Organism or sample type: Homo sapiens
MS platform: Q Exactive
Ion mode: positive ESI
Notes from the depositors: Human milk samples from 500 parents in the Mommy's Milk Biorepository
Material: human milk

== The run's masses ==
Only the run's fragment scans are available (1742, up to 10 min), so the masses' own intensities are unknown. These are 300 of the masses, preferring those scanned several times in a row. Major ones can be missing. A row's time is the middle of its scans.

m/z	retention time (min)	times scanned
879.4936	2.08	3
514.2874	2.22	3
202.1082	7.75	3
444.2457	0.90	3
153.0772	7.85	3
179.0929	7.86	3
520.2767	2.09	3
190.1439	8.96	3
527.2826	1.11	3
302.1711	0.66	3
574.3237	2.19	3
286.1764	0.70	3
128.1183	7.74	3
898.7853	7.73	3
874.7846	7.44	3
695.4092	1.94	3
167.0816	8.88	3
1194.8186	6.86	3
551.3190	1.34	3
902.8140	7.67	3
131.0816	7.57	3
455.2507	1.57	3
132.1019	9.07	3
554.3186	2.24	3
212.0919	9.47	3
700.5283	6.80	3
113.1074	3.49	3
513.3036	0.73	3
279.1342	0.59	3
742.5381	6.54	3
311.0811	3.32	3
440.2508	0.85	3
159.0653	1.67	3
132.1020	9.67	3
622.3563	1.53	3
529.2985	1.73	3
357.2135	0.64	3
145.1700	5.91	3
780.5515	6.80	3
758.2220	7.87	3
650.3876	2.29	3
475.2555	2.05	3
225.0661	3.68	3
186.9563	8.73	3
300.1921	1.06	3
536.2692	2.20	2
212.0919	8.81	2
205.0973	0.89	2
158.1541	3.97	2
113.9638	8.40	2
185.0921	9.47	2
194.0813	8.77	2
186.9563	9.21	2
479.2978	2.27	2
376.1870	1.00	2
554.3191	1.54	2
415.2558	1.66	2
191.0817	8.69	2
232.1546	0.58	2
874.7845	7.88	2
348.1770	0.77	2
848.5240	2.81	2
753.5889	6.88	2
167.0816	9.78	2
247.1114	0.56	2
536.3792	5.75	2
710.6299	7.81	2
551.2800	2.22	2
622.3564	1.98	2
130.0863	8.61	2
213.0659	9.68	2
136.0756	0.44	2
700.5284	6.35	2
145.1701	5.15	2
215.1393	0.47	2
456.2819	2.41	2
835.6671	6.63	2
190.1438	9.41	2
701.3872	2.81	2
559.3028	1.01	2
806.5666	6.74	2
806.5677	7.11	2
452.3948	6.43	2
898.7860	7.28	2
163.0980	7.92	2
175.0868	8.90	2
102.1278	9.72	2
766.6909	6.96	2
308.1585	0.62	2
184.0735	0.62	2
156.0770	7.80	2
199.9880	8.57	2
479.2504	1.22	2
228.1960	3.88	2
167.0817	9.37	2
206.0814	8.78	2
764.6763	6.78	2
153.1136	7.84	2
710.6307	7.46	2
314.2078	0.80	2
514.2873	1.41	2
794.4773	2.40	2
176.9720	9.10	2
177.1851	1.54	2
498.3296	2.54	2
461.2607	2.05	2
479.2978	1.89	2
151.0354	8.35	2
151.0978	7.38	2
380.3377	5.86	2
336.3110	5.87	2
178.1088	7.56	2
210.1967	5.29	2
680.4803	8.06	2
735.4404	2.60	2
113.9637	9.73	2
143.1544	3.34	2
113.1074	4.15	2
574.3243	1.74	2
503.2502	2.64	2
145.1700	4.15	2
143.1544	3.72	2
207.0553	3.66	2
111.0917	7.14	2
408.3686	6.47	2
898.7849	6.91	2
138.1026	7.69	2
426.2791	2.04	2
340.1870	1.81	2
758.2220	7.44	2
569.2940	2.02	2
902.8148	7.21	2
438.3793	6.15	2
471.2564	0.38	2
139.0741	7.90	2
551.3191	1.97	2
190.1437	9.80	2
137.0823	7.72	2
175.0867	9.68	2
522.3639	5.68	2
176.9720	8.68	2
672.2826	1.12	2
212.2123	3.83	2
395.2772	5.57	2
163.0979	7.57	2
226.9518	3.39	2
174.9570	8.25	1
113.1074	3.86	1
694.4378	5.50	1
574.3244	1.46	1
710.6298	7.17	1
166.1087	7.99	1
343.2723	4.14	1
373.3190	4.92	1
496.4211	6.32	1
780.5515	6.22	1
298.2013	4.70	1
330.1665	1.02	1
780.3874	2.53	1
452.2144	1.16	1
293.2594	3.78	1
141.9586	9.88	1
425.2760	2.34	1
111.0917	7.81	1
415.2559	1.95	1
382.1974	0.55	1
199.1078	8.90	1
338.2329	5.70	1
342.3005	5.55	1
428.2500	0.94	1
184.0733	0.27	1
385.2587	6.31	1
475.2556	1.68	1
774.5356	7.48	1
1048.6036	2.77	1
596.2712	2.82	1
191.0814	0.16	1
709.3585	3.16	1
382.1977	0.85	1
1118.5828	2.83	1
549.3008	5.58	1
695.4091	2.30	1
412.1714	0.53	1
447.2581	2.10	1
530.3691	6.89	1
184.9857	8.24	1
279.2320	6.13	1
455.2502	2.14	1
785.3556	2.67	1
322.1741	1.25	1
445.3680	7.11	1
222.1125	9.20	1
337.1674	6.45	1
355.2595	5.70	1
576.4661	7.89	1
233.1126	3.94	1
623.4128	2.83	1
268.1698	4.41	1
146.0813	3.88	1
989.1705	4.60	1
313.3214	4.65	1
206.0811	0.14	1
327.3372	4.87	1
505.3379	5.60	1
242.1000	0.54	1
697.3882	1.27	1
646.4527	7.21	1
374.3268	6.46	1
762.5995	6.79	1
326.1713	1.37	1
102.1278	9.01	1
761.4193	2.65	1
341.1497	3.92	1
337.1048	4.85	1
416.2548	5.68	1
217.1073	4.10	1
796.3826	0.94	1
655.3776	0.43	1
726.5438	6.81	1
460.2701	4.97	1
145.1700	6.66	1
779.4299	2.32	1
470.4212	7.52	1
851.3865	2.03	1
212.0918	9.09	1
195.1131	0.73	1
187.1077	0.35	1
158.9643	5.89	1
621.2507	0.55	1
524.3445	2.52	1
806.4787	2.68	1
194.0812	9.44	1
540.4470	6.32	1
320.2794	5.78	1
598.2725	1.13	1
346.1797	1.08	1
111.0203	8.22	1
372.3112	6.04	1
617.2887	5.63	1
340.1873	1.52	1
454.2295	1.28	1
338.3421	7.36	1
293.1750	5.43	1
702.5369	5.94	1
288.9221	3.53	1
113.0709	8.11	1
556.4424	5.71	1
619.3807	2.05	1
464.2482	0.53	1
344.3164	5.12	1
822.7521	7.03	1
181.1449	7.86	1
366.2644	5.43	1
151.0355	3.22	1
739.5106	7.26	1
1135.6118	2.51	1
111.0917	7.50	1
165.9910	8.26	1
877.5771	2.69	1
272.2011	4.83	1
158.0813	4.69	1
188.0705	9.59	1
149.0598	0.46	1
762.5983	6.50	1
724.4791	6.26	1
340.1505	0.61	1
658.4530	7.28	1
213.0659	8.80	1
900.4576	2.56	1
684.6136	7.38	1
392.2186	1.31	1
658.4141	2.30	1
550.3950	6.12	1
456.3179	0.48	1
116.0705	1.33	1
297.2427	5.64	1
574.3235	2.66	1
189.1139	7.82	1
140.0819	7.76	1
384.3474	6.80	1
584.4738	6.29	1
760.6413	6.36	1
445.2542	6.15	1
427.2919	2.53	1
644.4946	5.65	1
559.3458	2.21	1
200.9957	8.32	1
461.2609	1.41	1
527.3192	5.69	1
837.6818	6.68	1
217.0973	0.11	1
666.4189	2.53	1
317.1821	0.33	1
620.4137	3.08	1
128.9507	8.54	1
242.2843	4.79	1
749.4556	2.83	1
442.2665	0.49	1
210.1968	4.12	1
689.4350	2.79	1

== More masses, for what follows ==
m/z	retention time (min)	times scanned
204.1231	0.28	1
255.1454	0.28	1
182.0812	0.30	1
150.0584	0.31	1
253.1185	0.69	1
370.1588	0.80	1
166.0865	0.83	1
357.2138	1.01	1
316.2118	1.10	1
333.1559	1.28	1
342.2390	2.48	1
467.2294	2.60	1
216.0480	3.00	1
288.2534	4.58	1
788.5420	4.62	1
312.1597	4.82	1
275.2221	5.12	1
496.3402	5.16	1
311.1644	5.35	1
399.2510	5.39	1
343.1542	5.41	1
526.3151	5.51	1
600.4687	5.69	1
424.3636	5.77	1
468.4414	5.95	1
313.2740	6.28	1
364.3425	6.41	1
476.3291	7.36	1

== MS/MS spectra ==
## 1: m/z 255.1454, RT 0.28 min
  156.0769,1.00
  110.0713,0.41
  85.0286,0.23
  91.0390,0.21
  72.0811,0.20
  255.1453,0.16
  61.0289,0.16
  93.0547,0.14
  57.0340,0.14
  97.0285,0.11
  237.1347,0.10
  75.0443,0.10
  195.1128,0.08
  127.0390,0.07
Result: [M+H]+ of C11H18N4O3; probably valylhistidine, CC(C)C(N)C(=O)NC(Cc1cnc[nH]1)C(=O)O or a near isomer. Likely class: Carboxylic acids and derivatives.
Peak formulas, by exact mass: 57.0340 C3H5O+ (loss of C8H14N4O2); 61.0289 C2H5O2+ (loss of C9H14N4O); 72.0811 C4H10N+ (loss of C7H9N3O3); 75.0443 C3H7O2+ (loss of C8H12N4O); 85.0286 C4H5O2+ (loss of C7H14N4O); 91.0390 C3H7O3+ (loss of C8H12N4); 93.0547 C3H9O3+ (loss of C8H10N4); 97.0285 C5H5O2+ (loss of C6H14N4O); 110.0713 C5H8N3+ (loss of C6H11NO3); 127.0390 C6H7O3+ (loss of C5H12N4); 156.0769 C6H10N3O2+ (loss of C5H9NO); 195.1128 C10H15N2O2+ (loss of CH4N2O); 237.1347 C11H17N4O2+ (loss of H2O); 255.1453 C11H19N4O3+ precursor

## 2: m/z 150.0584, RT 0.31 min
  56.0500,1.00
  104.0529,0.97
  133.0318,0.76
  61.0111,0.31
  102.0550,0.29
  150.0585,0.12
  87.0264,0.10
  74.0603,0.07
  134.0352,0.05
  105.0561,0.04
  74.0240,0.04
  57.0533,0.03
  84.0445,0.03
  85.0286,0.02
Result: Level 2: Methionine | C5H11NO2S | [M+H]+ | CSCCC(N)C(=O)O No standard was run, so an isomer is possible. (Organic acids and derivatives > Carboxylic acids and derivatives).
Peak formulas, by exact mass: 56.0500 C3H6N+ (loss of C2H6O2S); 61.0111 C2H5S+ (loss of C3H7NO2); 74.0240 C2H4NO2+ (loss of C3H8S); 74.0603 C3H8NO+ (loss of C2H4OS); 84.0445 C4H6NO+; 85.0286 C4H5O2+; 87.0264 C4H7S+ (loss of CH5NO2); 102.0550 C4H8NO2+ (loss of CH4S); 104.0529 C4H10NS+ (loss of CH2O2); 133.0318 C5H9O2S+ (loss of NH3); 150.0585 C5H12NO2S+ precursor

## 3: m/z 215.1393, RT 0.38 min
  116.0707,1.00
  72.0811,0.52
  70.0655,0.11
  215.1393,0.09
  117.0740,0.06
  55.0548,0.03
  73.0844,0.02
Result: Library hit: Valylproline; C10H18N2O3; [M+H]+; O=C(C(N)C(C)C)N1CCCC1C(=O)O. No standard was run, so an isomer is possible.
Peak formulas, by exact mass: 55.0548 C4H7+ (loss of C6H12N2O3); 70.0655 C4H8N+ pyrrolinium (proline/pyrrolidine immonium); 72.0811 C4H10N+ valine immonium; 116.0707 C5H10NO2+ from *N1CCCC1C(=O)O; 215.1393 C10H19N2O3+ precursor

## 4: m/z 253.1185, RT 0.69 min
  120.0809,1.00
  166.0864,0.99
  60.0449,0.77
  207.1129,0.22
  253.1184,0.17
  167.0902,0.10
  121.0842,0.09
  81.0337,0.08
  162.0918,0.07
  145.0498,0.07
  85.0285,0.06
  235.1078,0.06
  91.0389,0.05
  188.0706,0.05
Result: Formula C12H16N2O4, ion [M+H]+. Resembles Ser-phe (NC(CO)C(=O)NC(Cc1ccccc1)C(=O)O) but not peak for peak; possibly an isomer.
Peak formulas, by exact mass: 60.0449 C2H6NO+ (loss of C10H11NO3); 85.0285 C4H5O2+ (loss of C8H12N2O2); 120.0809 C8H10N+ (loss of C4H7NO4); 162.0918 C10H12NO+ (loss of C2H5NO3); 166.0864 C9H12NO2+ (loss of C3H5NO2); 207.1129 C11H15N2O2+ (loss of CH2O2); 235.1078 C12H15N2O3+ (loss of H2O); 253.1184 C12H17N2O4+ precursor

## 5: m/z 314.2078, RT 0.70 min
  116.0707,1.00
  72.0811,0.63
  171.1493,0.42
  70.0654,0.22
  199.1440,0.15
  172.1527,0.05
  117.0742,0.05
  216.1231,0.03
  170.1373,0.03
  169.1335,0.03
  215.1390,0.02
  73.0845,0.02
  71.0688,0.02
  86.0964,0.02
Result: Tentatively Val-Val-Pro, CC(C)C(N)C(=O)NC(C(=O)N1CCCC1C(=O)O)C(C)C or a related isomer (C15H27N3O4, [M+H]+). Likely class: Carboxylic acids and derivatives.
Peak formulas, by exact mass: 70.0654 C4H8N+; 72.0811 C4H10N+; 116.0707 C5H10NO2+ (loss of C10H18N2O2); 171.1493 C9H19N2O+ (loss of C6H9NO3); 199.1440 C10H19N2O2+ (loss of C5H9NO2)

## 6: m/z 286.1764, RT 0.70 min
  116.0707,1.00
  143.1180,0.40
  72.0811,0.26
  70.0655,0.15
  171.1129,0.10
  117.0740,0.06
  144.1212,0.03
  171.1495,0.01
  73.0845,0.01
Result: Tentatively Ala-Val-Pro, CC(N)C(=O)NC(C(=O)N1CCCC1C(=O)O)C(C)C or a related isomer (C13H23N3O4, [M+H]+).
Peak formulas, by exact mass: 70.0655 C4H8N+; 72.0811 C4H10N+; 116.0707 C5H10NO2+ (loss of C8H14N2O2); 143.1180 C7H15N2O+ (loss of C6H9NO3); 171.1129 C8H15N2O2+ (loss of C5H9NO2)

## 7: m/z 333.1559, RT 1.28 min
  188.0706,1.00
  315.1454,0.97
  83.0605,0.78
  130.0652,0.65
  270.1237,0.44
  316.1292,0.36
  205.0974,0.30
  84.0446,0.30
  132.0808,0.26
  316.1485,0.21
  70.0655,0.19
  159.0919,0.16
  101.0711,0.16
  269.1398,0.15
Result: Tentatively Glutaminyl-tryptophan, NC(=O)CCC(N)C(=O)NC(Cc1c[nH]c2ccccc12)C(=O)O or a related isomer (C16H20N4O4, [M+H]+). Likely class: Carboxylic acids and derivatives.
Peak formulas, by exact mass: 70.0655 C4H8N+; 83.0605 C4H7N2+; 84.0446 C4H6NO+; 101.0711 C4H9N2O+; 130.0652 C9H8N+; 132.0808 C9H10N+; 159.0919 C10H11N2+ (loss of C6H10N2O4); 188.0706 C11H10NO2+ (loss of C5H11N3O2); 205.0974 C11H13N2O2+ (loss of C5H8N2O2); 269.1398 C15H17N4O+ (loss of CH2O2 + H2O); 270.1237 C15H16N3O2+ (loss of CH5NO2); 315.1454 C16H19N4O3+ (loss of H2O); 316.1292 C16H18N3O4+ (loss of NH3)

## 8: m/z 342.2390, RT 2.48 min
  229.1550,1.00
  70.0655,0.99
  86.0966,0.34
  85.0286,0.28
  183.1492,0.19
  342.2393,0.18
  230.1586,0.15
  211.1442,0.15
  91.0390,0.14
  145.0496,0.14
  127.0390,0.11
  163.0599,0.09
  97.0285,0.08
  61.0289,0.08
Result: C17H31N3O4, [M+H]+: diprotin A or an isomer (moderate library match). CCC(C)C(N)C(=O)N1CCCC1C(=O)NC(C(=O)O)C(C)CC. Class: Organic acids and derivatives > Carboxylic acids and derivatives.
Peak formulas, by exact mass: 70.0655 C4H8N+; 86.0966 C5H12N+; 183.1492 C10H19N2O+ (loss of C7H13NO3); 211.1442 C11H19N2O2+ (loss of C6H13NO2); 229.1550 C11H21N2O3+ (loss of C6H11NO); 342.2393 C17H32N3O4+ precursor

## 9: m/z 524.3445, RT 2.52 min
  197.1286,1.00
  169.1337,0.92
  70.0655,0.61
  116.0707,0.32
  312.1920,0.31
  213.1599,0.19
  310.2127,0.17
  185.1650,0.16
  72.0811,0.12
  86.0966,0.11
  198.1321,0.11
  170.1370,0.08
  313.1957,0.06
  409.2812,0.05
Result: Tentatively CC(C)CC(NC(=O)C(N)C(C)C)C(=O)N1CCCC1C(=O)NC(C(=O)N1CCCC1C(=O)O)C(C)C or a related isomer (C26H45N5O6, [M+H]+). Likely class: Polypeptides.
Peak formulas, by exact mass: 70.0655 C4H8N+; 72.0811 C4H10N+; 86.0966 C5H12N+; 116.0707 C5H10NO2+; 169.1337 C9H17N2O+; 185.1650 C10H21N2O+; 197.1286 C10H17N2O2+; 213.1599 C11H21N2O2+; 310.2127 C16H28N3O3+; 312.1920 C15H26N3O4+; 409.2812 C21H37N4O4+ (loss of C5H9NO2)

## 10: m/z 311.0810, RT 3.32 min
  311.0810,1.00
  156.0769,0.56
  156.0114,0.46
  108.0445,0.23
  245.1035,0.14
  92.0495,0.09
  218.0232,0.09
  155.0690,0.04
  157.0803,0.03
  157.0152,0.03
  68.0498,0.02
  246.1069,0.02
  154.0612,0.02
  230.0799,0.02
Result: [M+H]+, C12H14N4O4S, COc1cc(NS(=O)(=O)c2ccc(N)cc2)nc(OC)n1, Sulfadimethoxine [level 2] Could also be Sulfadoxine (COc1ncnc(NS(=O)(=O)c2ccc(N)cc2)c1OC). Compound class: Benzene and substituted derivatives.
Peak formulas, by exact mass: 92.0495 C6H6N+; 108.0445 C6H6NO+; 154.0612 C6H8N3O2+ (loss of C6H7NO2S); 156.0114 C6H6NO2S+ (loss of C6H9N3O2); 156.0769 C6H10N3O2+ (loss of C6H5NO2S); 218.0232 C6H8N3O4S+ (loss of C6H7N); 245.1035 C12H13N4O2+ (loss of H2O2S); 311.0810 C12H15N4O4S+ precursor

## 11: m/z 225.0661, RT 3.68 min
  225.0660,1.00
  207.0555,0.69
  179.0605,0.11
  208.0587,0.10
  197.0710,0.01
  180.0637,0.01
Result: [M+H]+ of C13H8N2O2: phenazine-1-carboxylic acid, O=C(O)c1cccc2nc3ccccc3nc12.
Ranked candidates for C13H8N2O2 [M+H]+: phenazine-1-carboxylic acid, O=C(O)c1cccc2nc3ccccc3nc12: 0.95; something else: 0.05
Peak formulas, by exact mass: 179.0605 C12H7N2+ (loss of CH2O2); 207.0555 C13H7N2O+ (loss of H2O); 225.0660 C13H9N2O2+ precursor

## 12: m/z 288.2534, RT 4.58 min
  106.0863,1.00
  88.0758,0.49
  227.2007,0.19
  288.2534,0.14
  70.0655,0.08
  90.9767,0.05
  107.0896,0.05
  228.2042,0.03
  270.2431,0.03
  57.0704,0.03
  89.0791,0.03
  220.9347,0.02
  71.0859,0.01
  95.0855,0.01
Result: Level 2: Lauryl diethanolamide | C16H33NO3 | [M+H]+ | CCCCCCCCCCCC(=O)N(CCO)CCO Chain, branch and double-bond positions are not determined.
Peak formulas, by exact mass: 57.0704 C4H9+; 70.0655 C4H8N+; 71.0859 C5H11+; 88.0758 C4H10NO+; 95.0855 C7H11+; 106.0863 C4H12NO2+ (loss of C12H22O); 227.2007 C14H27O2+ (loss of C2H7NO); 270.2431 C16H32NO2+ (loss of H2O); 288.2534 C16H34NO3+ precursor

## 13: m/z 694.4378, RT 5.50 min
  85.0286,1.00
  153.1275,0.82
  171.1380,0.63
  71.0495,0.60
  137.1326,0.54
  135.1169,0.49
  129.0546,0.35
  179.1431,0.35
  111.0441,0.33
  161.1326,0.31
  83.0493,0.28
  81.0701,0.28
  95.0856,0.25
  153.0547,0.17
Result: Tentatively CCCCCCC=CCC(CC(=O)O)OC(=O)CC(CCCCCCC)OC1OC(C)C(O)C(O)C1OC1OC(C)C(O)C(O)C1O or a related isomer (C34H60O13, [M+NH4]+). Likely class: Fatty Acyls.
Ranked candidates for C34H60O13 [M+NH4]+: CCCCCCC=CCC(CC(=O)O)OC(=O)CC(CCCCCCC)OC1OC(C)C(O)C(O)C1OC1OC(C)C(O)C(O)C1O: 0.17; CCCCCC=CCCC(CC(=O)OC(CCCCCCC)CC(=O)O)OC1OC(C)C(O)C(O)C1OC1OC(C)C(O)C(O)C1O: 0.03; something else: 0.80
Peak formulas, by exact mass: 71.0495 C4H7O+; 81.0701 C6H9+; 83.0493 C5H7O+; 85.0286 C4H5O2+; 95.0856 C7H11+; 111.0441 C6H7O2+; 129.0546 C6H9O3+; 135.1169 C10H15+; 137.1326 C10H17+; 153.0547 C8H9O3+; 153.1275 C10H17O+; 161.1326 C12H17+; 171.1380 C10H19O2+; 179.1431 C12H19O+

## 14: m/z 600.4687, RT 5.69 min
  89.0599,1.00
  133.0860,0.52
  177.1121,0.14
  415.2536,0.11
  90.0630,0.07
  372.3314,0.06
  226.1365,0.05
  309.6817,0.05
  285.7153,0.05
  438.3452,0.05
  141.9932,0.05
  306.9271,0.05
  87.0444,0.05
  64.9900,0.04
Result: [M+NH4]+ of C30H62O10; probably Polidocanol, CCCCCCCCCCCCOCCOCCOCCOCCOCCOCCOCCOCCOCCO or a near isomer. Likely class: Organooxygen compounds.
Peak formulas, by exact mass: 87.0444 C4H7O2+; 89.0599 C4H9O2+; 133.0860 C6H13O3+; 177.1121 C8H17O4+; 415.2536 C18H39O10+ (loss of C12H27N)

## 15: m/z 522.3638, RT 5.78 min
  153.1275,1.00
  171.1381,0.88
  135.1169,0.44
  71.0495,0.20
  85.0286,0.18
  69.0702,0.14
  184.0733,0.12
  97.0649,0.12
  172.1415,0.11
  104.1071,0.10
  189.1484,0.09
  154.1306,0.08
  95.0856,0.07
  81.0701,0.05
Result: Rha-C10-C10, CCCCCCCC(CC(=O)O)OC(=O)CC(CCCCCCC)OC1OC(C)C(O)C(O)C1O or a close isomer (C26H48O9, [M+NH4]+). Likely class: Fatty Acyls.
Ranked candidates for C26H48O9 [M+NH4]+: Rha-C10-C10, CCCCCCCC(CC(=O)O)OC(=O)CC(CCCCCCC)OC1OC(C)C(O)C(O)C1O: 0.47; CCCCCCCCCCCC(CC(=O)OC(CCC)CC(=O)O)OC1OC(C)C(O)C(O)C1O: 0.07; something else: 0.46
Peak formulas, by exact mass: 69.0702 C5H9+; 71.0495 C4H7O+; 81.0701 C6H9+; 85.0286 C4H5O2+; 95.0856 C7H11+; 97.0649 C6H9O+; 135.1169 C10H15+; 153.1275 C10H17O+; 171.1381 C10H19O2+; 189.1484 C10H21O3+

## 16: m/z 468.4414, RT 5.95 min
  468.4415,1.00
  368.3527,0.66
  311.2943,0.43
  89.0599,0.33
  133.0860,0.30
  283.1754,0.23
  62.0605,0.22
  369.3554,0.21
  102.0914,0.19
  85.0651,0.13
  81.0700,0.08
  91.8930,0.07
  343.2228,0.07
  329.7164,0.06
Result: Tentatively CCCCCCCCCCCCCCCCCC(=O)OCCN1C(C)(C)CC(O)CC1(C)C or a related isomer (C29H57NO3, [M+H]+). Likely class: Fatty Acyls.
Ranked candidates for C29H57NO3 [M+H]+: CCCCCCCCCCCCCCCCCC(=O)OCCN1C(C)(C)CC(O)CC1(C)C: 0.39; something else: 0.61
Peak formulas, by exact mass: 62.0605 C2H8NO+; 81.0700 C6H9+; 85.0651 C5H9O+; 102.0914 C5H12NO+; 311.2943 C20H39O2+ (loss of C9H19NO); 368.3527 C23H46NO2+ (loss of C6H12O); 468.4415 C29H58NO3+ precursor

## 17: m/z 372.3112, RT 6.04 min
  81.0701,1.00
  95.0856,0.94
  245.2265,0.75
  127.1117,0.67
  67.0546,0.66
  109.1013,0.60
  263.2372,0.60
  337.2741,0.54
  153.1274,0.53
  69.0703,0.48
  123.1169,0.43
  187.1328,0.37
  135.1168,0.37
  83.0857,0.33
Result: C21H38O4, [M+NH4]+: MG 18:2 or an isomer (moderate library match). The chain is known only by its carbons and double bonds. Compound class: monoacylglycerol.
Peak formulas, by exact mass: 81.0701 C6H9+; 83.0857 C6H11+; 95.0856 C7H11+; 109.1013 C8H13+; 123.1169 C9H15+; 135.1168 C10H15+; 245.2265 C18H29+; 263.2372 C18H31O+; 337.2741 C21H37O3+ (loss of H2O + NH3)

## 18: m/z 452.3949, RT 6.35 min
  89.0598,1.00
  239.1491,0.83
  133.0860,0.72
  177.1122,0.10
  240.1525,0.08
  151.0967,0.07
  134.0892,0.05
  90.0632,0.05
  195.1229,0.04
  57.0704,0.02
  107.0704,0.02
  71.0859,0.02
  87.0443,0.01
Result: [M+NH4]+ of C24H50O6; probably CCCCCCCCCCCCCCOCCOCCOCCOCCOCCO or a near isomer.
Peak formulas, by exact mass: 151.0967 C6H15O4+; 239.1491 C10H23O6+

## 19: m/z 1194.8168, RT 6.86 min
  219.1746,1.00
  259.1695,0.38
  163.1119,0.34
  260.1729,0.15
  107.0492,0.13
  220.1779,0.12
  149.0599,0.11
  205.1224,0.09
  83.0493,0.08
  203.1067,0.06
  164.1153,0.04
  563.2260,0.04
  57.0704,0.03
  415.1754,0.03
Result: [M+NH4]+ of C73H108O12, probably Antioxidant 1010, CC(C)(C)c1cc(CCC(=O)OCC(COC(=O)CCc2cc(C(C)(C)C)c(O)c(C(C)(C)C)c2)(COC(=O)CCc2cc(C(C)(C)C)c(O)c(C(C)(C)C)c2)COC(=O)CCc2cc(C(C)(C)C)c(O)c(C(C)(C)C)c2)cc(C(C)(C)C)c1O.
Ranked candidates for C73H108O12 [M+NH4]+: Antioxidant 1010, CC(C)(C)c1cc(CCC(=O)OCC(COC(=O)CCc2cc(C(C)(C)C)c(O)c(C(C)(C)C)c2)(COC(=O)CCc2cc(C(C)(C)C)c(O)c(C(C)(C)C)c2)COC(=O)CCc2cc(C(C)(C)C)c(O)c(C(C)(C)C)c2)cc(C(C)(C)C)c1O: 0.73; something else: 0.27
Peak formulas, by exact mass: 83.0493 C5H7O+; 107.0492 C7H7O+ hydroxybenzyl; 149.0599 C9H9O2+; 163.1119 C11H15O+; 203.1067 C13H15O2+; 205.1224 C13H17O2+; 219.1746 C15H23O+ from *Cc1cc(C(C)(C)C)c(O)c(C(C)(C)C)c1; 259.1695 C17H23O2+

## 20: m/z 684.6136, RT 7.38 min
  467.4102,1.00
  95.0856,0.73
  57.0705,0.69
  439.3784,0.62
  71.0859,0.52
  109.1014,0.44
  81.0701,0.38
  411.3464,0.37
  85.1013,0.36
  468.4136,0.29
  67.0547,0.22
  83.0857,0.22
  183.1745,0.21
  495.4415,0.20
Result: triacylglycerol; TG 38:0; C41H78O6; [M+NH4]+. Only the total of carbons and double bonds is known.
Peak formulas, by exact mass: 57.0705 C4H9+; 67.0547 C5H7+; 71.0859 C5H11+; 81.0701 C6H9+; 83.0857 C6H11+; 85.1013 C6H13+; 95.0856 C7H11+; 109.1014 C8H13+; 183.1745 C12H23O+; 411.3464 C25H47O4+; 439.3784 C27H51O4+; 467.4102 C29H55O4+; 495.4415 C31H59O4+ (loss of C10H23NO2)

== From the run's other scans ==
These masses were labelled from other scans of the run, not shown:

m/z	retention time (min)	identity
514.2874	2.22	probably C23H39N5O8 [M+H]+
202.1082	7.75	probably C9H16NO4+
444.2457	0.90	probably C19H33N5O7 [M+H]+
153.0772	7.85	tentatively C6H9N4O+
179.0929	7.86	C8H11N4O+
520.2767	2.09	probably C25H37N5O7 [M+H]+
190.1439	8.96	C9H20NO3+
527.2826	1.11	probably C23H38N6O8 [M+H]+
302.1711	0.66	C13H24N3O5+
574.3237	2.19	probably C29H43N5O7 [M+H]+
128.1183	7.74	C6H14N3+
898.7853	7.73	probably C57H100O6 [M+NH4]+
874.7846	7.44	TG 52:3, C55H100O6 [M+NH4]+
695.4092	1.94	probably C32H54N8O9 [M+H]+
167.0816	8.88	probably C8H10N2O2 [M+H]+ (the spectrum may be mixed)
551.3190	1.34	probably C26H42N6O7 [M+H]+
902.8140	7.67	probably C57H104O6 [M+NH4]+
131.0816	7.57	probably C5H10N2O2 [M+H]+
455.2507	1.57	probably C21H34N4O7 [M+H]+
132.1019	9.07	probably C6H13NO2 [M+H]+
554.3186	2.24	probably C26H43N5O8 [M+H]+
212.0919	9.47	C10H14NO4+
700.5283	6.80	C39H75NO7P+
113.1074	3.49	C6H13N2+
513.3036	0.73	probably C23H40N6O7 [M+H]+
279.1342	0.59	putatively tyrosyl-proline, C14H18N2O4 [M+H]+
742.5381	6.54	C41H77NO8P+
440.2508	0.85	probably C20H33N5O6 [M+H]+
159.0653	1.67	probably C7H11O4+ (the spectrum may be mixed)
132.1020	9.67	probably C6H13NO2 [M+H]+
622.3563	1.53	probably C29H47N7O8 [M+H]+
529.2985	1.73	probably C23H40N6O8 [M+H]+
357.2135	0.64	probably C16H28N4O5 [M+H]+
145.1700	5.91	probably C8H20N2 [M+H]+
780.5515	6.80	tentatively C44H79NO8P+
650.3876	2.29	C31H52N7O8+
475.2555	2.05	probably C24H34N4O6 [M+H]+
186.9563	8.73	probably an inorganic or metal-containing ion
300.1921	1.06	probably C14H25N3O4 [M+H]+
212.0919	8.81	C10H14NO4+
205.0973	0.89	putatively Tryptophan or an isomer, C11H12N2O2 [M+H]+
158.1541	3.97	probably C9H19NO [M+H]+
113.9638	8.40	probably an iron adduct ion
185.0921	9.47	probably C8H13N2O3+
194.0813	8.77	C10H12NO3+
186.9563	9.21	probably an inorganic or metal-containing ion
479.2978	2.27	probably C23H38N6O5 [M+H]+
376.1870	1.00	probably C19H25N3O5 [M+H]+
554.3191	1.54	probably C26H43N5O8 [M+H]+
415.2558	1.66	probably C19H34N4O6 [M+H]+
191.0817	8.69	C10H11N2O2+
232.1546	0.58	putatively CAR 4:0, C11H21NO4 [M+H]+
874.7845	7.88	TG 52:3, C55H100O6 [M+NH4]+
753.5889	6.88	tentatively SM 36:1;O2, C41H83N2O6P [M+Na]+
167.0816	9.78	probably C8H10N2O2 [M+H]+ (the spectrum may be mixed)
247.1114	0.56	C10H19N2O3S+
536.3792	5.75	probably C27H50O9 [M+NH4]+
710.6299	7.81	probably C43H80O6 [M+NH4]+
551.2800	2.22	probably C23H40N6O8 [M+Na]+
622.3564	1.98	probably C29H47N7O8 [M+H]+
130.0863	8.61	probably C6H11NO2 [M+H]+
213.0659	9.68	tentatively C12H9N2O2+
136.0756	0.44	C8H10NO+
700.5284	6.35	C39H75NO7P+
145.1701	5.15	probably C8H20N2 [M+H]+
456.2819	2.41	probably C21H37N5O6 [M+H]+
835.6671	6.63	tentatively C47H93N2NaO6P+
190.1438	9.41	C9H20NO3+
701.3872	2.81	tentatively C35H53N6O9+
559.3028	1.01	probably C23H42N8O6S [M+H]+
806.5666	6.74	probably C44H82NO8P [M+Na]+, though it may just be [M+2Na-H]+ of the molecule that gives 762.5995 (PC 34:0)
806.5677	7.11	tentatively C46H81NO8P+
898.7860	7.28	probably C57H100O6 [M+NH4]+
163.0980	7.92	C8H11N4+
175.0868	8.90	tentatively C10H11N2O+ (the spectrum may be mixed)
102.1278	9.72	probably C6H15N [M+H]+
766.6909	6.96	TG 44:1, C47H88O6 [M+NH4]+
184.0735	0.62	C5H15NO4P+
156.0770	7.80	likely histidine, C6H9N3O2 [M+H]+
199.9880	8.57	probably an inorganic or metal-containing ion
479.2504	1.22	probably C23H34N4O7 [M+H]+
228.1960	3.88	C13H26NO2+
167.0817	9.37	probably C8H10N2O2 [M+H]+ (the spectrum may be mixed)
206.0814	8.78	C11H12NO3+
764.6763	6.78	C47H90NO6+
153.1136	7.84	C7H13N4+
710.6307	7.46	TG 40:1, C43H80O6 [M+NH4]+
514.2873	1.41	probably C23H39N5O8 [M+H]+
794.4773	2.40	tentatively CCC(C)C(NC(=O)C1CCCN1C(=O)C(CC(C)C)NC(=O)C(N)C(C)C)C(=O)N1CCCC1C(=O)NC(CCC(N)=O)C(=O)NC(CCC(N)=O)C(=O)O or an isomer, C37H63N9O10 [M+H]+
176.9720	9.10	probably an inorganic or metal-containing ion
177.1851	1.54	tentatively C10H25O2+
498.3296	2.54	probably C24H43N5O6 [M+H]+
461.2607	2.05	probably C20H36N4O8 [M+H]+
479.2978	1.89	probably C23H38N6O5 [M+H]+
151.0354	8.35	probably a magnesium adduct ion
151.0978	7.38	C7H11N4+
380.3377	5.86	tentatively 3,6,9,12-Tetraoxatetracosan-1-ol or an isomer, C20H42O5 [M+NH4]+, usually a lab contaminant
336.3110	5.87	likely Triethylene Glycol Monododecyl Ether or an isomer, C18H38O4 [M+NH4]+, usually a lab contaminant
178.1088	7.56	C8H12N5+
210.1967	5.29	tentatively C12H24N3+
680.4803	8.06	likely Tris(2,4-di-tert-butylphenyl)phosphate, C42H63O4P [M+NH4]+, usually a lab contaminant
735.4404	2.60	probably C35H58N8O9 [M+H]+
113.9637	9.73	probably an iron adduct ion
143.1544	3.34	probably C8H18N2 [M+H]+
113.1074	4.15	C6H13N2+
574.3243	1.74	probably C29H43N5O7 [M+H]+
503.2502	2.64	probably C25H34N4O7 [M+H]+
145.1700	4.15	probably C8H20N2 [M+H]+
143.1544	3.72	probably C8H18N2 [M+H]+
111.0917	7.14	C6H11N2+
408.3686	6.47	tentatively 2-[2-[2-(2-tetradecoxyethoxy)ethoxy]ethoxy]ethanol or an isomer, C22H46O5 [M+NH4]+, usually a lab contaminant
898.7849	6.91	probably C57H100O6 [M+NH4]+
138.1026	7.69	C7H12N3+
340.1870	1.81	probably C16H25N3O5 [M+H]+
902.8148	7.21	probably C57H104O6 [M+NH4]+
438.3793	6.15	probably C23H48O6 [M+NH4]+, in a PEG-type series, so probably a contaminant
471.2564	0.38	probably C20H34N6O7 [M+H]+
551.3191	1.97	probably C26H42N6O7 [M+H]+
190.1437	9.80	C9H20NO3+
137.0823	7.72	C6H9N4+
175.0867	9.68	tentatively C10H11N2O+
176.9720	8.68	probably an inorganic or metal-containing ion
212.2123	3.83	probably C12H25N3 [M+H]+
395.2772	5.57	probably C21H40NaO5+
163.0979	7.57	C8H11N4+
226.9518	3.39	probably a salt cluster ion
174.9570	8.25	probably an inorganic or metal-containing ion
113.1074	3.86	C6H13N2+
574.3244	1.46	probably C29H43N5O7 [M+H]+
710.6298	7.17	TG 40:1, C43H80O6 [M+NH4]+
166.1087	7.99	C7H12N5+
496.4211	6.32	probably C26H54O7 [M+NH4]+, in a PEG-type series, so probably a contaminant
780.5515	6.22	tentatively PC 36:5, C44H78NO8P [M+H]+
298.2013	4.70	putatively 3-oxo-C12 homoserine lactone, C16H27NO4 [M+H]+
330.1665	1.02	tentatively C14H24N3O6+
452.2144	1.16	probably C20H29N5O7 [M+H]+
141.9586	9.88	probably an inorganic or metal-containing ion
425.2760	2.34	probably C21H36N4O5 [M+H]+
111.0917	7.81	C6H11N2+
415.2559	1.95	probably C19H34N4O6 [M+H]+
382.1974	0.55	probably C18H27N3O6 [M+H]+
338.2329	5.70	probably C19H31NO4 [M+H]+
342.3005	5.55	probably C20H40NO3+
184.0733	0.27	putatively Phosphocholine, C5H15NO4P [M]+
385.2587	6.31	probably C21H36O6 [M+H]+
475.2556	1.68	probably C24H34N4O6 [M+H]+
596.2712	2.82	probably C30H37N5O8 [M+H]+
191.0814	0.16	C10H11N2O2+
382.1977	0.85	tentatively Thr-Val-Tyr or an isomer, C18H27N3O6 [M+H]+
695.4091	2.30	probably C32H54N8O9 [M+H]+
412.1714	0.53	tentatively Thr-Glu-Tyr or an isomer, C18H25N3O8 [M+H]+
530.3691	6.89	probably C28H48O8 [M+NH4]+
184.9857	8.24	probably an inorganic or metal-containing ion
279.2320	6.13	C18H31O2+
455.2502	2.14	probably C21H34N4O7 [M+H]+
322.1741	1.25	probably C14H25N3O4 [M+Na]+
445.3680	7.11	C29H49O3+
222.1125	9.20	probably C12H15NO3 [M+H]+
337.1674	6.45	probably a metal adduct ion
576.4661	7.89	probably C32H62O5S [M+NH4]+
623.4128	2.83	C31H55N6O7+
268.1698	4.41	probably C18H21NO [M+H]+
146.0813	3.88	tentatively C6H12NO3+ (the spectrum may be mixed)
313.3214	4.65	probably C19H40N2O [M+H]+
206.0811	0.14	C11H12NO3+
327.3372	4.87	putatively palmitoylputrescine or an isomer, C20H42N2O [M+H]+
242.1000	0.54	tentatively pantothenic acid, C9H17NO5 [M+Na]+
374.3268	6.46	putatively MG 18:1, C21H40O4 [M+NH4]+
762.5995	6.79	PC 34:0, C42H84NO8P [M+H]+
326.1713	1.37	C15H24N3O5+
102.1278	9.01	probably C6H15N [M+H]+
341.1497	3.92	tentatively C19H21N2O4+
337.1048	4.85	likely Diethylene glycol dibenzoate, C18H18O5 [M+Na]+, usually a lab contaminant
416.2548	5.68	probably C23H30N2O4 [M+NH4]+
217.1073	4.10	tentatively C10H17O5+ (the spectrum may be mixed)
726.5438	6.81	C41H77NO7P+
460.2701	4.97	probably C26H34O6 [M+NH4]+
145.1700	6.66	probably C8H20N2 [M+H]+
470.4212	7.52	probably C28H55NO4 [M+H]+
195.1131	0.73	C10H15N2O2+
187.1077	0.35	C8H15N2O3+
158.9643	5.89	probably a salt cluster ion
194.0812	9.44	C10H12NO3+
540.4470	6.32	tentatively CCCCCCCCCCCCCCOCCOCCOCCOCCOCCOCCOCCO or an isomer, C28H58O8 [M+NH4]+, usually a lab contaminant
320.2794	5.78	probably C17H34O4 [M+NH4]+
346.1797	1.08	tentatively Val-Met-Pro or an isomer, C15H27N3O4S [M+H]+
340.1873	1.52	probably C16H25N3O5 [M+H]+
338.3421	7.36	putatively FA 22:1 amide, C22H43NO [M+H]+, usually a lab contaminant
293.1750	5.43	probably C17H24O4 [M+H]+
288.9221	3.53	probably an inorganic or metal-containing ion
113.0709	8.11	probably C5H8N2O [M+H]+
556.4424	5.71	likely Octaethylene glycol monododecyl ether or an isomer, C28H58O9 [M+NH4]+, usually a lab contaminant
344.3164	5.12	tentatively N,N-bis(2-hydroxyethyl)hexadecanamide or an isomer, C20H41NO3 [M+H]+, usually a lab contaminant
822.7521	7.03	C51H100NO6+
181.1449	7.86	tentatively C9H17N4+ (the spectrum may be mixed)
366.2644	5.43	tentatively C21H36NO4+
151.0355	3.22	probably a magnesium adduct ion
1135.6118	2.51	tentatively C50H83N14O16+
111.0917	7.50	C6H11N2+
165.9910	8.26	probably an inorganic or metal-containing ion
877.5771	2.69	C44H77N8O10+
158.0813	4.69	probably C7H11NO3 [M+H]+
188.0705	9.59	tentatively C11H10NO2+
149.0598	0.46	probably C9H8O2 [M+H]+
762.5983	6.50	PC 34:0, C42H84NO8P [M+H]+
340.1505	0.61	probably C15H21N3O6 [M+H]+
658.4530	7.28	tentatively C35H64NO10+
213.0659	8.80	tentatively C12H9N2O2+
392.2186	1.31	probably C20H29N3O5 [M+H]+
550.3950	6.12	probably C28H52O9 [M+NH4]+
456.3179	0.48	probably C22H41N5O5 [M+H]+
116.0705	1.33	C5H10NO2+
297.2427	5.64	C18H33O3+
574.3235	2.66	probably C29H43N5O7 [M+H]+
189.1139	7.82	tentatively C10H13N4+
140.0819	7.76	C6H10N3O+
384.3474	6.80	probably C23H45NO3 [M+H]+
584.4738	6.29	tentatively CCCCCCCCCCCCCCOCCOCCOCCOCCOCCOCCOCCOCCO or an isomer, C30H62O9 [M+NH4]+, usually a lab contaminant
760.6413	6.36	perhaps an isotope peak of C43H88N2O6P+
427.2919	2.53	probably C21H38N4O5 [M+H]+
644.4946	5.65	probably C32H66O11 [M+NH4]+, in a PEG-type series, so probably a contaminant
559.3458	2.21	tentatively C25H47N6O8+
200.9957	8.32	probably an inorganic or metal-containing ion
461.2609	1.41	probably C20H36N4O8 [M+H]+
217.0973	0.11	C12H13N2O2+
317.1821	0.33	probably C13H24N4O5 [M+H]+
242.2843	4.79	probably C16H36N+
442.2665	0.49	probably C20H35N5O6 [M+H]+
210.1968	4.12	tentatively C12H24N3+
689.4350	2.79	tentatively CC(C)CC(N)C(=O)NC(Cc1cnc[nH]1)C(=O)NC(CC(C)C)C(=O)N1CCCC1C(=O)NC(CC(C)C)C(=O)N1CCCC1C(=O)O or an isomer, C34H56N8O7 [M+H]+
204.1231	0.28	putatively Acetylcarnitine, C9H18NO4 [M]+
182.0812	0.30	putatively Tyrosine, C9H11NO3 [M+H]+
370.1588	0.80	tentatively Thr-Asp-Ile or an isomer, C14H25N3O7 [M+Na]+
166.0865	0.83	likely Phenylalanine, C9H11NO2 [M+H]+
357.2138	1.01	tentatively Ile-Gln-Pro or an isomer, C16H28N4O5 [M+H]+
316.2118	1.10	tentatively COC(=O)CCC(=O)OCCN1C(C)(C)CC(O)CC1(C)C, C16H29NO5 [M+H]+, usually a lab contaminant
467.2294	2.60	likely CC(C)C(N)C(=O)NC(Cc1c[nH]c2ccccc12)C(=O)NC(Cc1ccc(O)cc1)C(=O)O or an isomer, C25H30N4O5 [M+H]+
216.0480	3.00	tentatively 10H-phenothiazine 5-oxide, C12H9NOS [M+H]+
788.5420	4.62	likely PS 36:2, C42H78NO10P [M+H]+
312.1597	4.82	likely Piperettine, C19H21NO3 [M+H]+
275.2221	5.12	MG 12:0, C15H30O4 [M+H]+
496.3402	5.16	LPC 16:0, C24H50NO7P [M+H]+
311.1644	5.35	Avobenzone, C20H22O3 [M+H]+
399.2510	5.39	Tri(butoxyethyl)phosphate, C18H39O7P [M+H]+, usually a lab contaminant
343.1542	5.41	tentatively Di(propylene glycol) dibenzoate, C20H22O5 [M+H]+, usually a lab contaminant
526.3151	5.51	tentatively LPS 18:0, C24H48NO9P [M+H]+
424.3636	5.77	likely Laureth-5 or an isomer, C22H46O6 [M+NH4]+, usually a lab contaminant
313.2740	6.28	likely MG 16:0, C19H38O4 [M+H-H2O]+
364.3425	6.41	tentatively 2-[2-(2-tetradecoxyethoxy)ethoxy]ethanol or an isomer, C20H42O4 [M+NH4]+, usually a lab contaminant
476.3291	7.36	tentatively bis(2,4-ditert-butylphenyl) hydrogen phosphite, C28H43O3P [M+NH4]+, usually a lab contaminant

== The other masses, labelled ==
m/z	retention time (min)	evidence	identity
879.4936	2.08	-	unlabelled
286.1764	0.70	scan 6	tentatively Ala-Val-Pro or an isomer, C13H23N3O4 [M+H]+
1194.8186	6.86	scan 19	likely Antioxidant 1010, C73H108O12 [M+NH4]+, usually a lab contaminant
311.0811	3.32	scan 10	putatively Sulfadimethoxine or an isomer, C12H14N4O4S [M+H]+, often an added standard
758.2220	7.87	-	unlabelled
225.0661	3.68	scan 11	phenazine-1-carboxylic acid, C13H8N2O2 [M+H]+
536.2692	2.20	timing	probably [M+Na]+ of the molecule that gives 514.2874 (C23H39N5O8)
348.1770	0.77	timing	probably [M+H]+ of the molecule that gives 370.1588 (tentatively Thr-Asp-Ile or an isomer)
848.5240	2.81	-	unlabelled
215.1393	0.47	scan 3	putatively Valylproline, C10H18N2O3 [M+H]+
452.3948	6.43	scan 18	likely CCCCCCCCCCCCCCOCCOCCOCCOCCOCCO or an isomer, C24H50O6 [M+NH4]+, usually a lab contaminant
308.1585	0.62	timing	probably [M+Na]+ of the molecule that gives 286.1764 (tentatively Ala-Val-Pro or an isomer)
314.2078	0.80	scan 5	tentatively Val-Val-Pro or an isomer, C15H27N3O4 [M+H]+
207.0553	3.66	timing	probably [M+H-H2O]+ of the molecule that gives 225.0661 (phenazine-1-carboxylic acid)
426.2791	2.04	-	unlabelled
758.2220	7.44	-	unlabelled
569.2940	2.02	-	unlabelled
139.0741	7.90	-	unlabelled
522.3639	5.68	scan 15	Rha-C10-C10 or an isomer, C26H48O9 [M+NH4]+
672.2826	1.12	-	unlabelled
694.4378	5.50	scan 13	tentatively CCCCCCC=CCC(CC(=O)O)OC(=O)CC(CCCCCCC)OC1OC(C)C(O)C(O)C1OC1OC(C)C(O)C(O)C1O or an isomer, C34H60O13 [M+NH4]+
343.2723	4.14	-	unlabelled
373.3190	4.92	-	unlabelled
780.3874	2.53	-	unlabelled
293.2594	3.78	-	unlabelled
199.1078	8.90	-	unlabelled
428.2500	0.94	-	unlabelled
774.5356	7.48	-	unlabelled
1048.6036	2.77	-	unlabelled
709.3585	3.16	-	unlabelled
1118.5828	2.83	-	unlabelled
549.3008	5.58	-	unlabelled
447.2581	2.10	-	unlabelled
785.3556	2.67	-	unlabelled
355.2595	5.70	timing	probably [M+NH4]+ of the molecule that gives 338.2329 (C19H31NO4)
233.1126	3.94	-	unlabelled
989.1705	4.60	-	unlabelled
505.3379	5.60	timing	probably [M+H]+ of the molecule that gives 522.3639 (Rha-C10-C10 or an isomer)
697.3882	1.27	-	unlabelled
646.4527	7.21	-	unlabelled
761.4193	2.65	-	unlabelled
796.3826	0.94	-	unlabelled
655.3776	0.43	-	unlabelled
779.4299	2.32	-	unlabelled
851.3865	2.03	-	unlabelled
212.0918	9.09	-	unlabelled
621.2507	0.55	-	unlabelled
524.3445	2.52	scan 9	tentatively CC(C)CC(NC(=O)C(N)C(C)C)C(=O)N1CCCC1C(=O)NC(C(=O)N1CCCC1C(=O)O)C(C)C or an isomer, C26H45N5O6 [M+H]+
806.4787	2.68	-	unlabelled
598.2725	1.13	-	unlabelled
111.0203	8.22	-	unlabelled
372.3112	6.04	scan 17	tentatively MG 18:2 or an isomer, C21H38O4 [M+NH4]+
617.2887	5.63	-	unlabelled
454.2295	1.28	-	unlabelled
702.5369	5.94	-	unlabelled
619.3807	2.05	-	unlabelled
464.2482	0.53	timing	probably [M+Na]+ of the molecule that gives 442.2665 (C20H35N5O6)
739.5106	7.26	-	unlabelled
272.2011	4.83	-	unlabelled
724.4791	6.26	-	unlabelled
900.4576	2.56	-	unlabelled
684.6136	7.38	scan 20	TG 38:0, C41H78O6 [M+NH4]+
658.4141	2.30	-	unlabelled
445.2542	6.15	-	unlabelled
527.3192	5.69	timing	probably [M+Na]+ of the molecule that gives 522.3639 (Rha-C10-C10 or an isomer)
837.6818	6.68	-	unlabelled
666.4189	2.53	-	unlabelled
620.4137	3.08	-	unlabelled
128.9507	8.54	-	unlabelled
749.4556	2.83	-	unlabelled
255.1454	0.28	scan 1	likely valylhistidine or an isomer, C11H18N4O3 [M+H]+
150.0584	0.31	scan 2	putatively Methionine, C5H11NO2S [M+H]+
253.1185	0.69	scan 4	tentatively Ser-phe or an isomer, C12H16N2O4 [M+H]+
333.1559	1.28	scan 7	tentatively Glutaminyl-tryptophan or an isomer, C16H20N4O4 [M+H]+
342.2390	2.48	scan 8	tentatively diprotin A or an isomer, C17H31N3O4 [M+H]+
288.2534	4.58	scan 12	putatively Lauryl diethanolamide or an isomer, C16H33NO3 [M+H]+, usually a lab contaminant
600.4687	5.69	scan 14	likely Polidocanol or an isomer, C30H62O10 [M+NH4]+, usually a lab contaminant
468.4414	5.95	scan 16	tentatively CCCCCCCCCCCCCCCCCC(=O)OCCN1C(C)(C)CC(O)CC1(C)C or an isomer, C29H57NO3 [M+H]+, usually a lab contaminant

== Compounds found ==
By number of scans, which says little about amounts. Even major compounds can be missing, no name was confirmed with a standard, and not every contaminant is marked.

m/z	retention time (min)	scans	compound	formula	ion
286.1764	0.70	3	tentatively Ala-Val-Pro or an isomer	C13H23N3O4	[M+H]+
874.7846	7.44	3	TG 52:3	C55H100O6	[M+NH4]+
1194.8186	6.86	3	likely Antioxidant 1010, usually a lab contaminant	C73H108O12	[M+NH4]+
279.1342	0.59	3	putatively tyrosyl-proline	C14H18N2O4	[M+H]+
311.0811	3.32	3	putatively Sulfadimethoxine or an isomer, often an added standard	C12H14N4O4S	[M+H]+
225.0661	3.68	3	phenazine-1-carboxylic acid	C13H8N2O2	[M+H]+
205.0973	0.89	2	putatively Tryptophan or an isomer	C11H12N2O2	[M+H]+
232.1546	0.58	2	putatively CAR 4:0	C11H21NO4	[M+H]+
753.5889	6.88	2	tentatively SM 36:1;O2	C41H83N2O6P	[M+Na]+
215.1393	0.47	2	putatively Valylproline	C10H18N2O3	[M+H]+
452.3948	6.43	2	likely CCCCCCCCCCCCCCOCCOCCOCCOCCOCCO or an isomer, usually a lab contaminant	C24H50O6	[M+NH4]+
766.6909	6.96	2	TG 44:1	C47H88O6	[M+NH4]+
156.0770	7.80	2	likely histidine	C6H9N3O2	[M+H]+
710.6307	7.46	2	TG 40:1	C43H80O6	[M+NH4]+
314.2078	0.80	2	tentatively Val-Val-Pro or an isomer	C15H27N3O4	[M+H]+
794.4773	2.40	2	tentatively CCC(C)C(NC(=O)C1CCCN1C(=O)C(CC(C)C)NC(=O)C(N)C(C)C)C(=O)N1CCCC1C(=O)NC(CCC(N)=O)C(=O)NC(CCC(N)=O)C(=O)O or an isomer	C37H63N9O10	[M+H]+
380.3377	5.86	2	tentatively 3,6,9,12-Tetraoxatetracosan-1-ol or an isomer, usually a lab contaminant	C20H42O5	[M+NH4]+
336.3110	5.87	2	likely Triethylene Glycol Monododecyl Ether or an isomer, usually a lab contaminant	C18H38O4	[M+NH4]+
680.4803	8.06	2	likely Tris(2,4-di-tert-butylphenyl)phosphate, usually a lab contaminant	C42H63O4P	[M+NH4]+
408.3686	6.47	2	tentatively 2-[2-[2-(2-tetradecoxyethoxy)ethoxy]ethoxy]ethanol or an isomer, usually a lab contaminant	C22H46O5	[M+NH4]+
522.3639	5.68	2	Rha-C10-C10 or an isomer	C26H48O9	[M+NH4]+
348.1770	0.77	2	tentatively Thr-Asp-Ile or an isomer	C14H25N3O7	probably [M+H]+
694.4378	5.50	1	tentatively CCCCCCC=CCC(CC(=O)O)OC(=O)CC(CCCCCCC)OC1OC(C)C(O)C(O)C1OC1OC(C)C(O)C(O)C1O or an isomer	C34H60O13	[M+NH4]+
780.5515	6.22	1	tentatively PC 36:5	C44H78NO8P	[M+H]+
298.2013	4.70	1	putatively 3-oxo-C12 homoserine lactone	C16H27NO4	[M+H]+
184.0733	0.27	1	putatively Phosphocholine	C5H15NO4P	[M]+
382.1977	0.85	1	tentatively Thr-Val-Tyr or an isomer	C18H27N3O6	[M+H]+
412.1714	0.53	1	tentatively Thr-Glu-Tyr or an isomer	C18H25N3O8	[M+H]+
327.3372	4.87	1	putatively palmitoylputrescine or an isomer	C20H42N2O	[M+H]+
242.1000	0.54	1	tentatively pantothenic acid	C9H17NO5	[M+Na]+
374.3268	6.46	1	putatively MG 18:1	C21H40O4	[M+NH4]+
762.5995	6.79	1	PC 34:0	C42H84NO8P	[M+H]+
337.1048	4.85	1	likely Diethylene glycol dibenzoate, usually a lab contaminant	C18H18O5	[M+Na]+
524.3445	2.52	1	tentatively CC(C)CC(NC(=O)C(N)C(C)C)C(=O)N1CCCC1C(=O)NC(C(=O)N1CCCC1C(=O)O)C(C)C or an isomer	C26H45N5O6	[M+H]+
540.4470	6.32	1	tentatively CCCCCCCCCCCCCCOCCOCCOCCOCCOCCOCCOCCO or an isomer, usually a lab contaminant	C28H58O8	[M+NH4]+
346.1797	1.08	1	tentatively Val-Met-Pro or an isomer	C15H27N3O4S	[M+H]+
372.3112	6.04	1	tentatively MG 18:2 or an isomer	C21H38O4	[M+NH4]+
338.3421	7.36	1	putatively FA 22:1 amide, usually a lab contaminant	C22H43NO	[M+H]+
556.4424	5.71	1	likely Octaethylene glycol monododecyl ether or an isomer, usually a lab contaminant	C28H58O9	[M+NH4]+
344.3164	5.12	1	tentatively N,N-bis(2-hydroxyethyl)hexadecanamide or an isomer, usually a lab contaminant	C20H41NO3	[M+H]+
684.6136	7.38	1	TG 38:0	C41H78O6	[M+NH4]+
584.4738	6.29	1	tentatively CCCCCCCCCCCCCCOCCOCCOCCOCCOCCOCCOCCOCCO or an isomer, usually a lab contaminant	C30H62O9	[M+NH4]+
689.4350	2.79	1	tentatively CC(C)CC(N)C(=O)NC(Cc1cnc[nH]1)C(=O)NC(CC(C)C)C(=O)N1CCCC1C(=O)NC(CC(C)C)C(=O)N1CCCC1C(=O)O or an isomer	C34H56N8O7	[M+H]+
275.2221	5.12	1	MG 12:0	C15H30O4	[M+H]+
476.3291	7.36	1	tentatively bis(2,4-ditert-butylphenyl) hydrogen phosphite, usually a lab contaminant	C28H43O3P	[M+NH4]+
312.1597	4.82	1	likely Piperettine	C19H21NO3	[M+H]+
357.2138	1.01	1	tentatively Ile-Gln-Pro or an isomer	C16H28N4O5	[M+H]+
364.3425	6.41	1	tentatively 2-[2-(2-tetradecoxyethoxy)ethoxy]ethanol or an isomer, usually a lab contaminant	C20H42O4	[M+NH4]+
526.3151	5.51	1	tentatively LPS 18:0	C24H48NO9P	[M+H]+
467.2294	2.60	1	likely CC(C)C(N)C(=O)NC(Cc1c[nH]c2ccccc12)C(=O)NC(Cc1ccc(O)cc1)C(=O)O or an isomer	C25H30N4O5	[M+H]+
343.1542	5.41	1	tentatively Di(propylene glycol) dibenzoate, usually a lab contaminant	C20H22O5	[M+H]+
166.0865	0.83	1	likely Phenylalanine	C9H11NO2	[M+H]+
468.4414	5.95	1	tentatively CCCCCCCCCCCCCCCCCC(=O)OCCN1C(C)(C)CC(O)CC1(C)C or an isomer, usually a lab contaminant	C29H57NO3	[M+H]+
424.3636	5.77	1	likely Laureth-5 or an isomer, usually a lab contaminant	C22H46O6	[M+NH4]+
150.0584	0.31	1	putatively Methionine	C5H11NO2S	[M+H]+
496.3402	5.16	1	LPC 16:0	C24H50NO7P	[M+H]+
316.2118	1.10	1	tentatively COC(=O)CCC(=O)OCCN1C(C)(C)CC(O)CC1(C)C, usually a lab contaminant	C16H29NO5	[M+H]+
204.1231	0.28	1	putatively Acetylcarnitine	C9H18NO4	[M]+
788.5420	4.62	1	likely PS 36:2	C42H78NO10P	[M+H]+
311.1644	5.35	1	Avobenzone	C20H22O3	[M+H]+
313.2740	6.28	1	likely MG 16:0	C19H38O4	[M+H-H2O]+
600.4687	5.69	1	likely Polidocanol or an isomer, usually a lab contaminant	C30H62O10	[M+NH4]+
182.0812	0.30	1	putatively Tyrosine	C9H11NO3	[M+H]+
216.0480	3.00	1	tentatively 10H-phenothiazine 5-oxide	C12H9NOS	[M+H]+
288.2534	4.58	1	putatively Lauryl diethanolamide or an isomer, usually a lab contaminant	C16H33NO3	[M+H]+
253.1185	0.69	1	tentatively Ser-phe or an isomer	C12H16N2O4	[M+H]+
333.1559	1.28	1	tentatively Glutaminyl-tryptophan or an isomer	C16H20N4O4	[M+H]+
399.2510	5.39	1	Tri(butoxyethyl)phosphate, usually a lab contaminant	C18H39O7P	[M+H]+
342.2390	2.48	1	tentatively diprotin A or an isomer	C17H31N3O4	[M+H]+
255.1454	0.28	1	likely valylhistidine or an isomer	C11H18N4O3	[M+H]+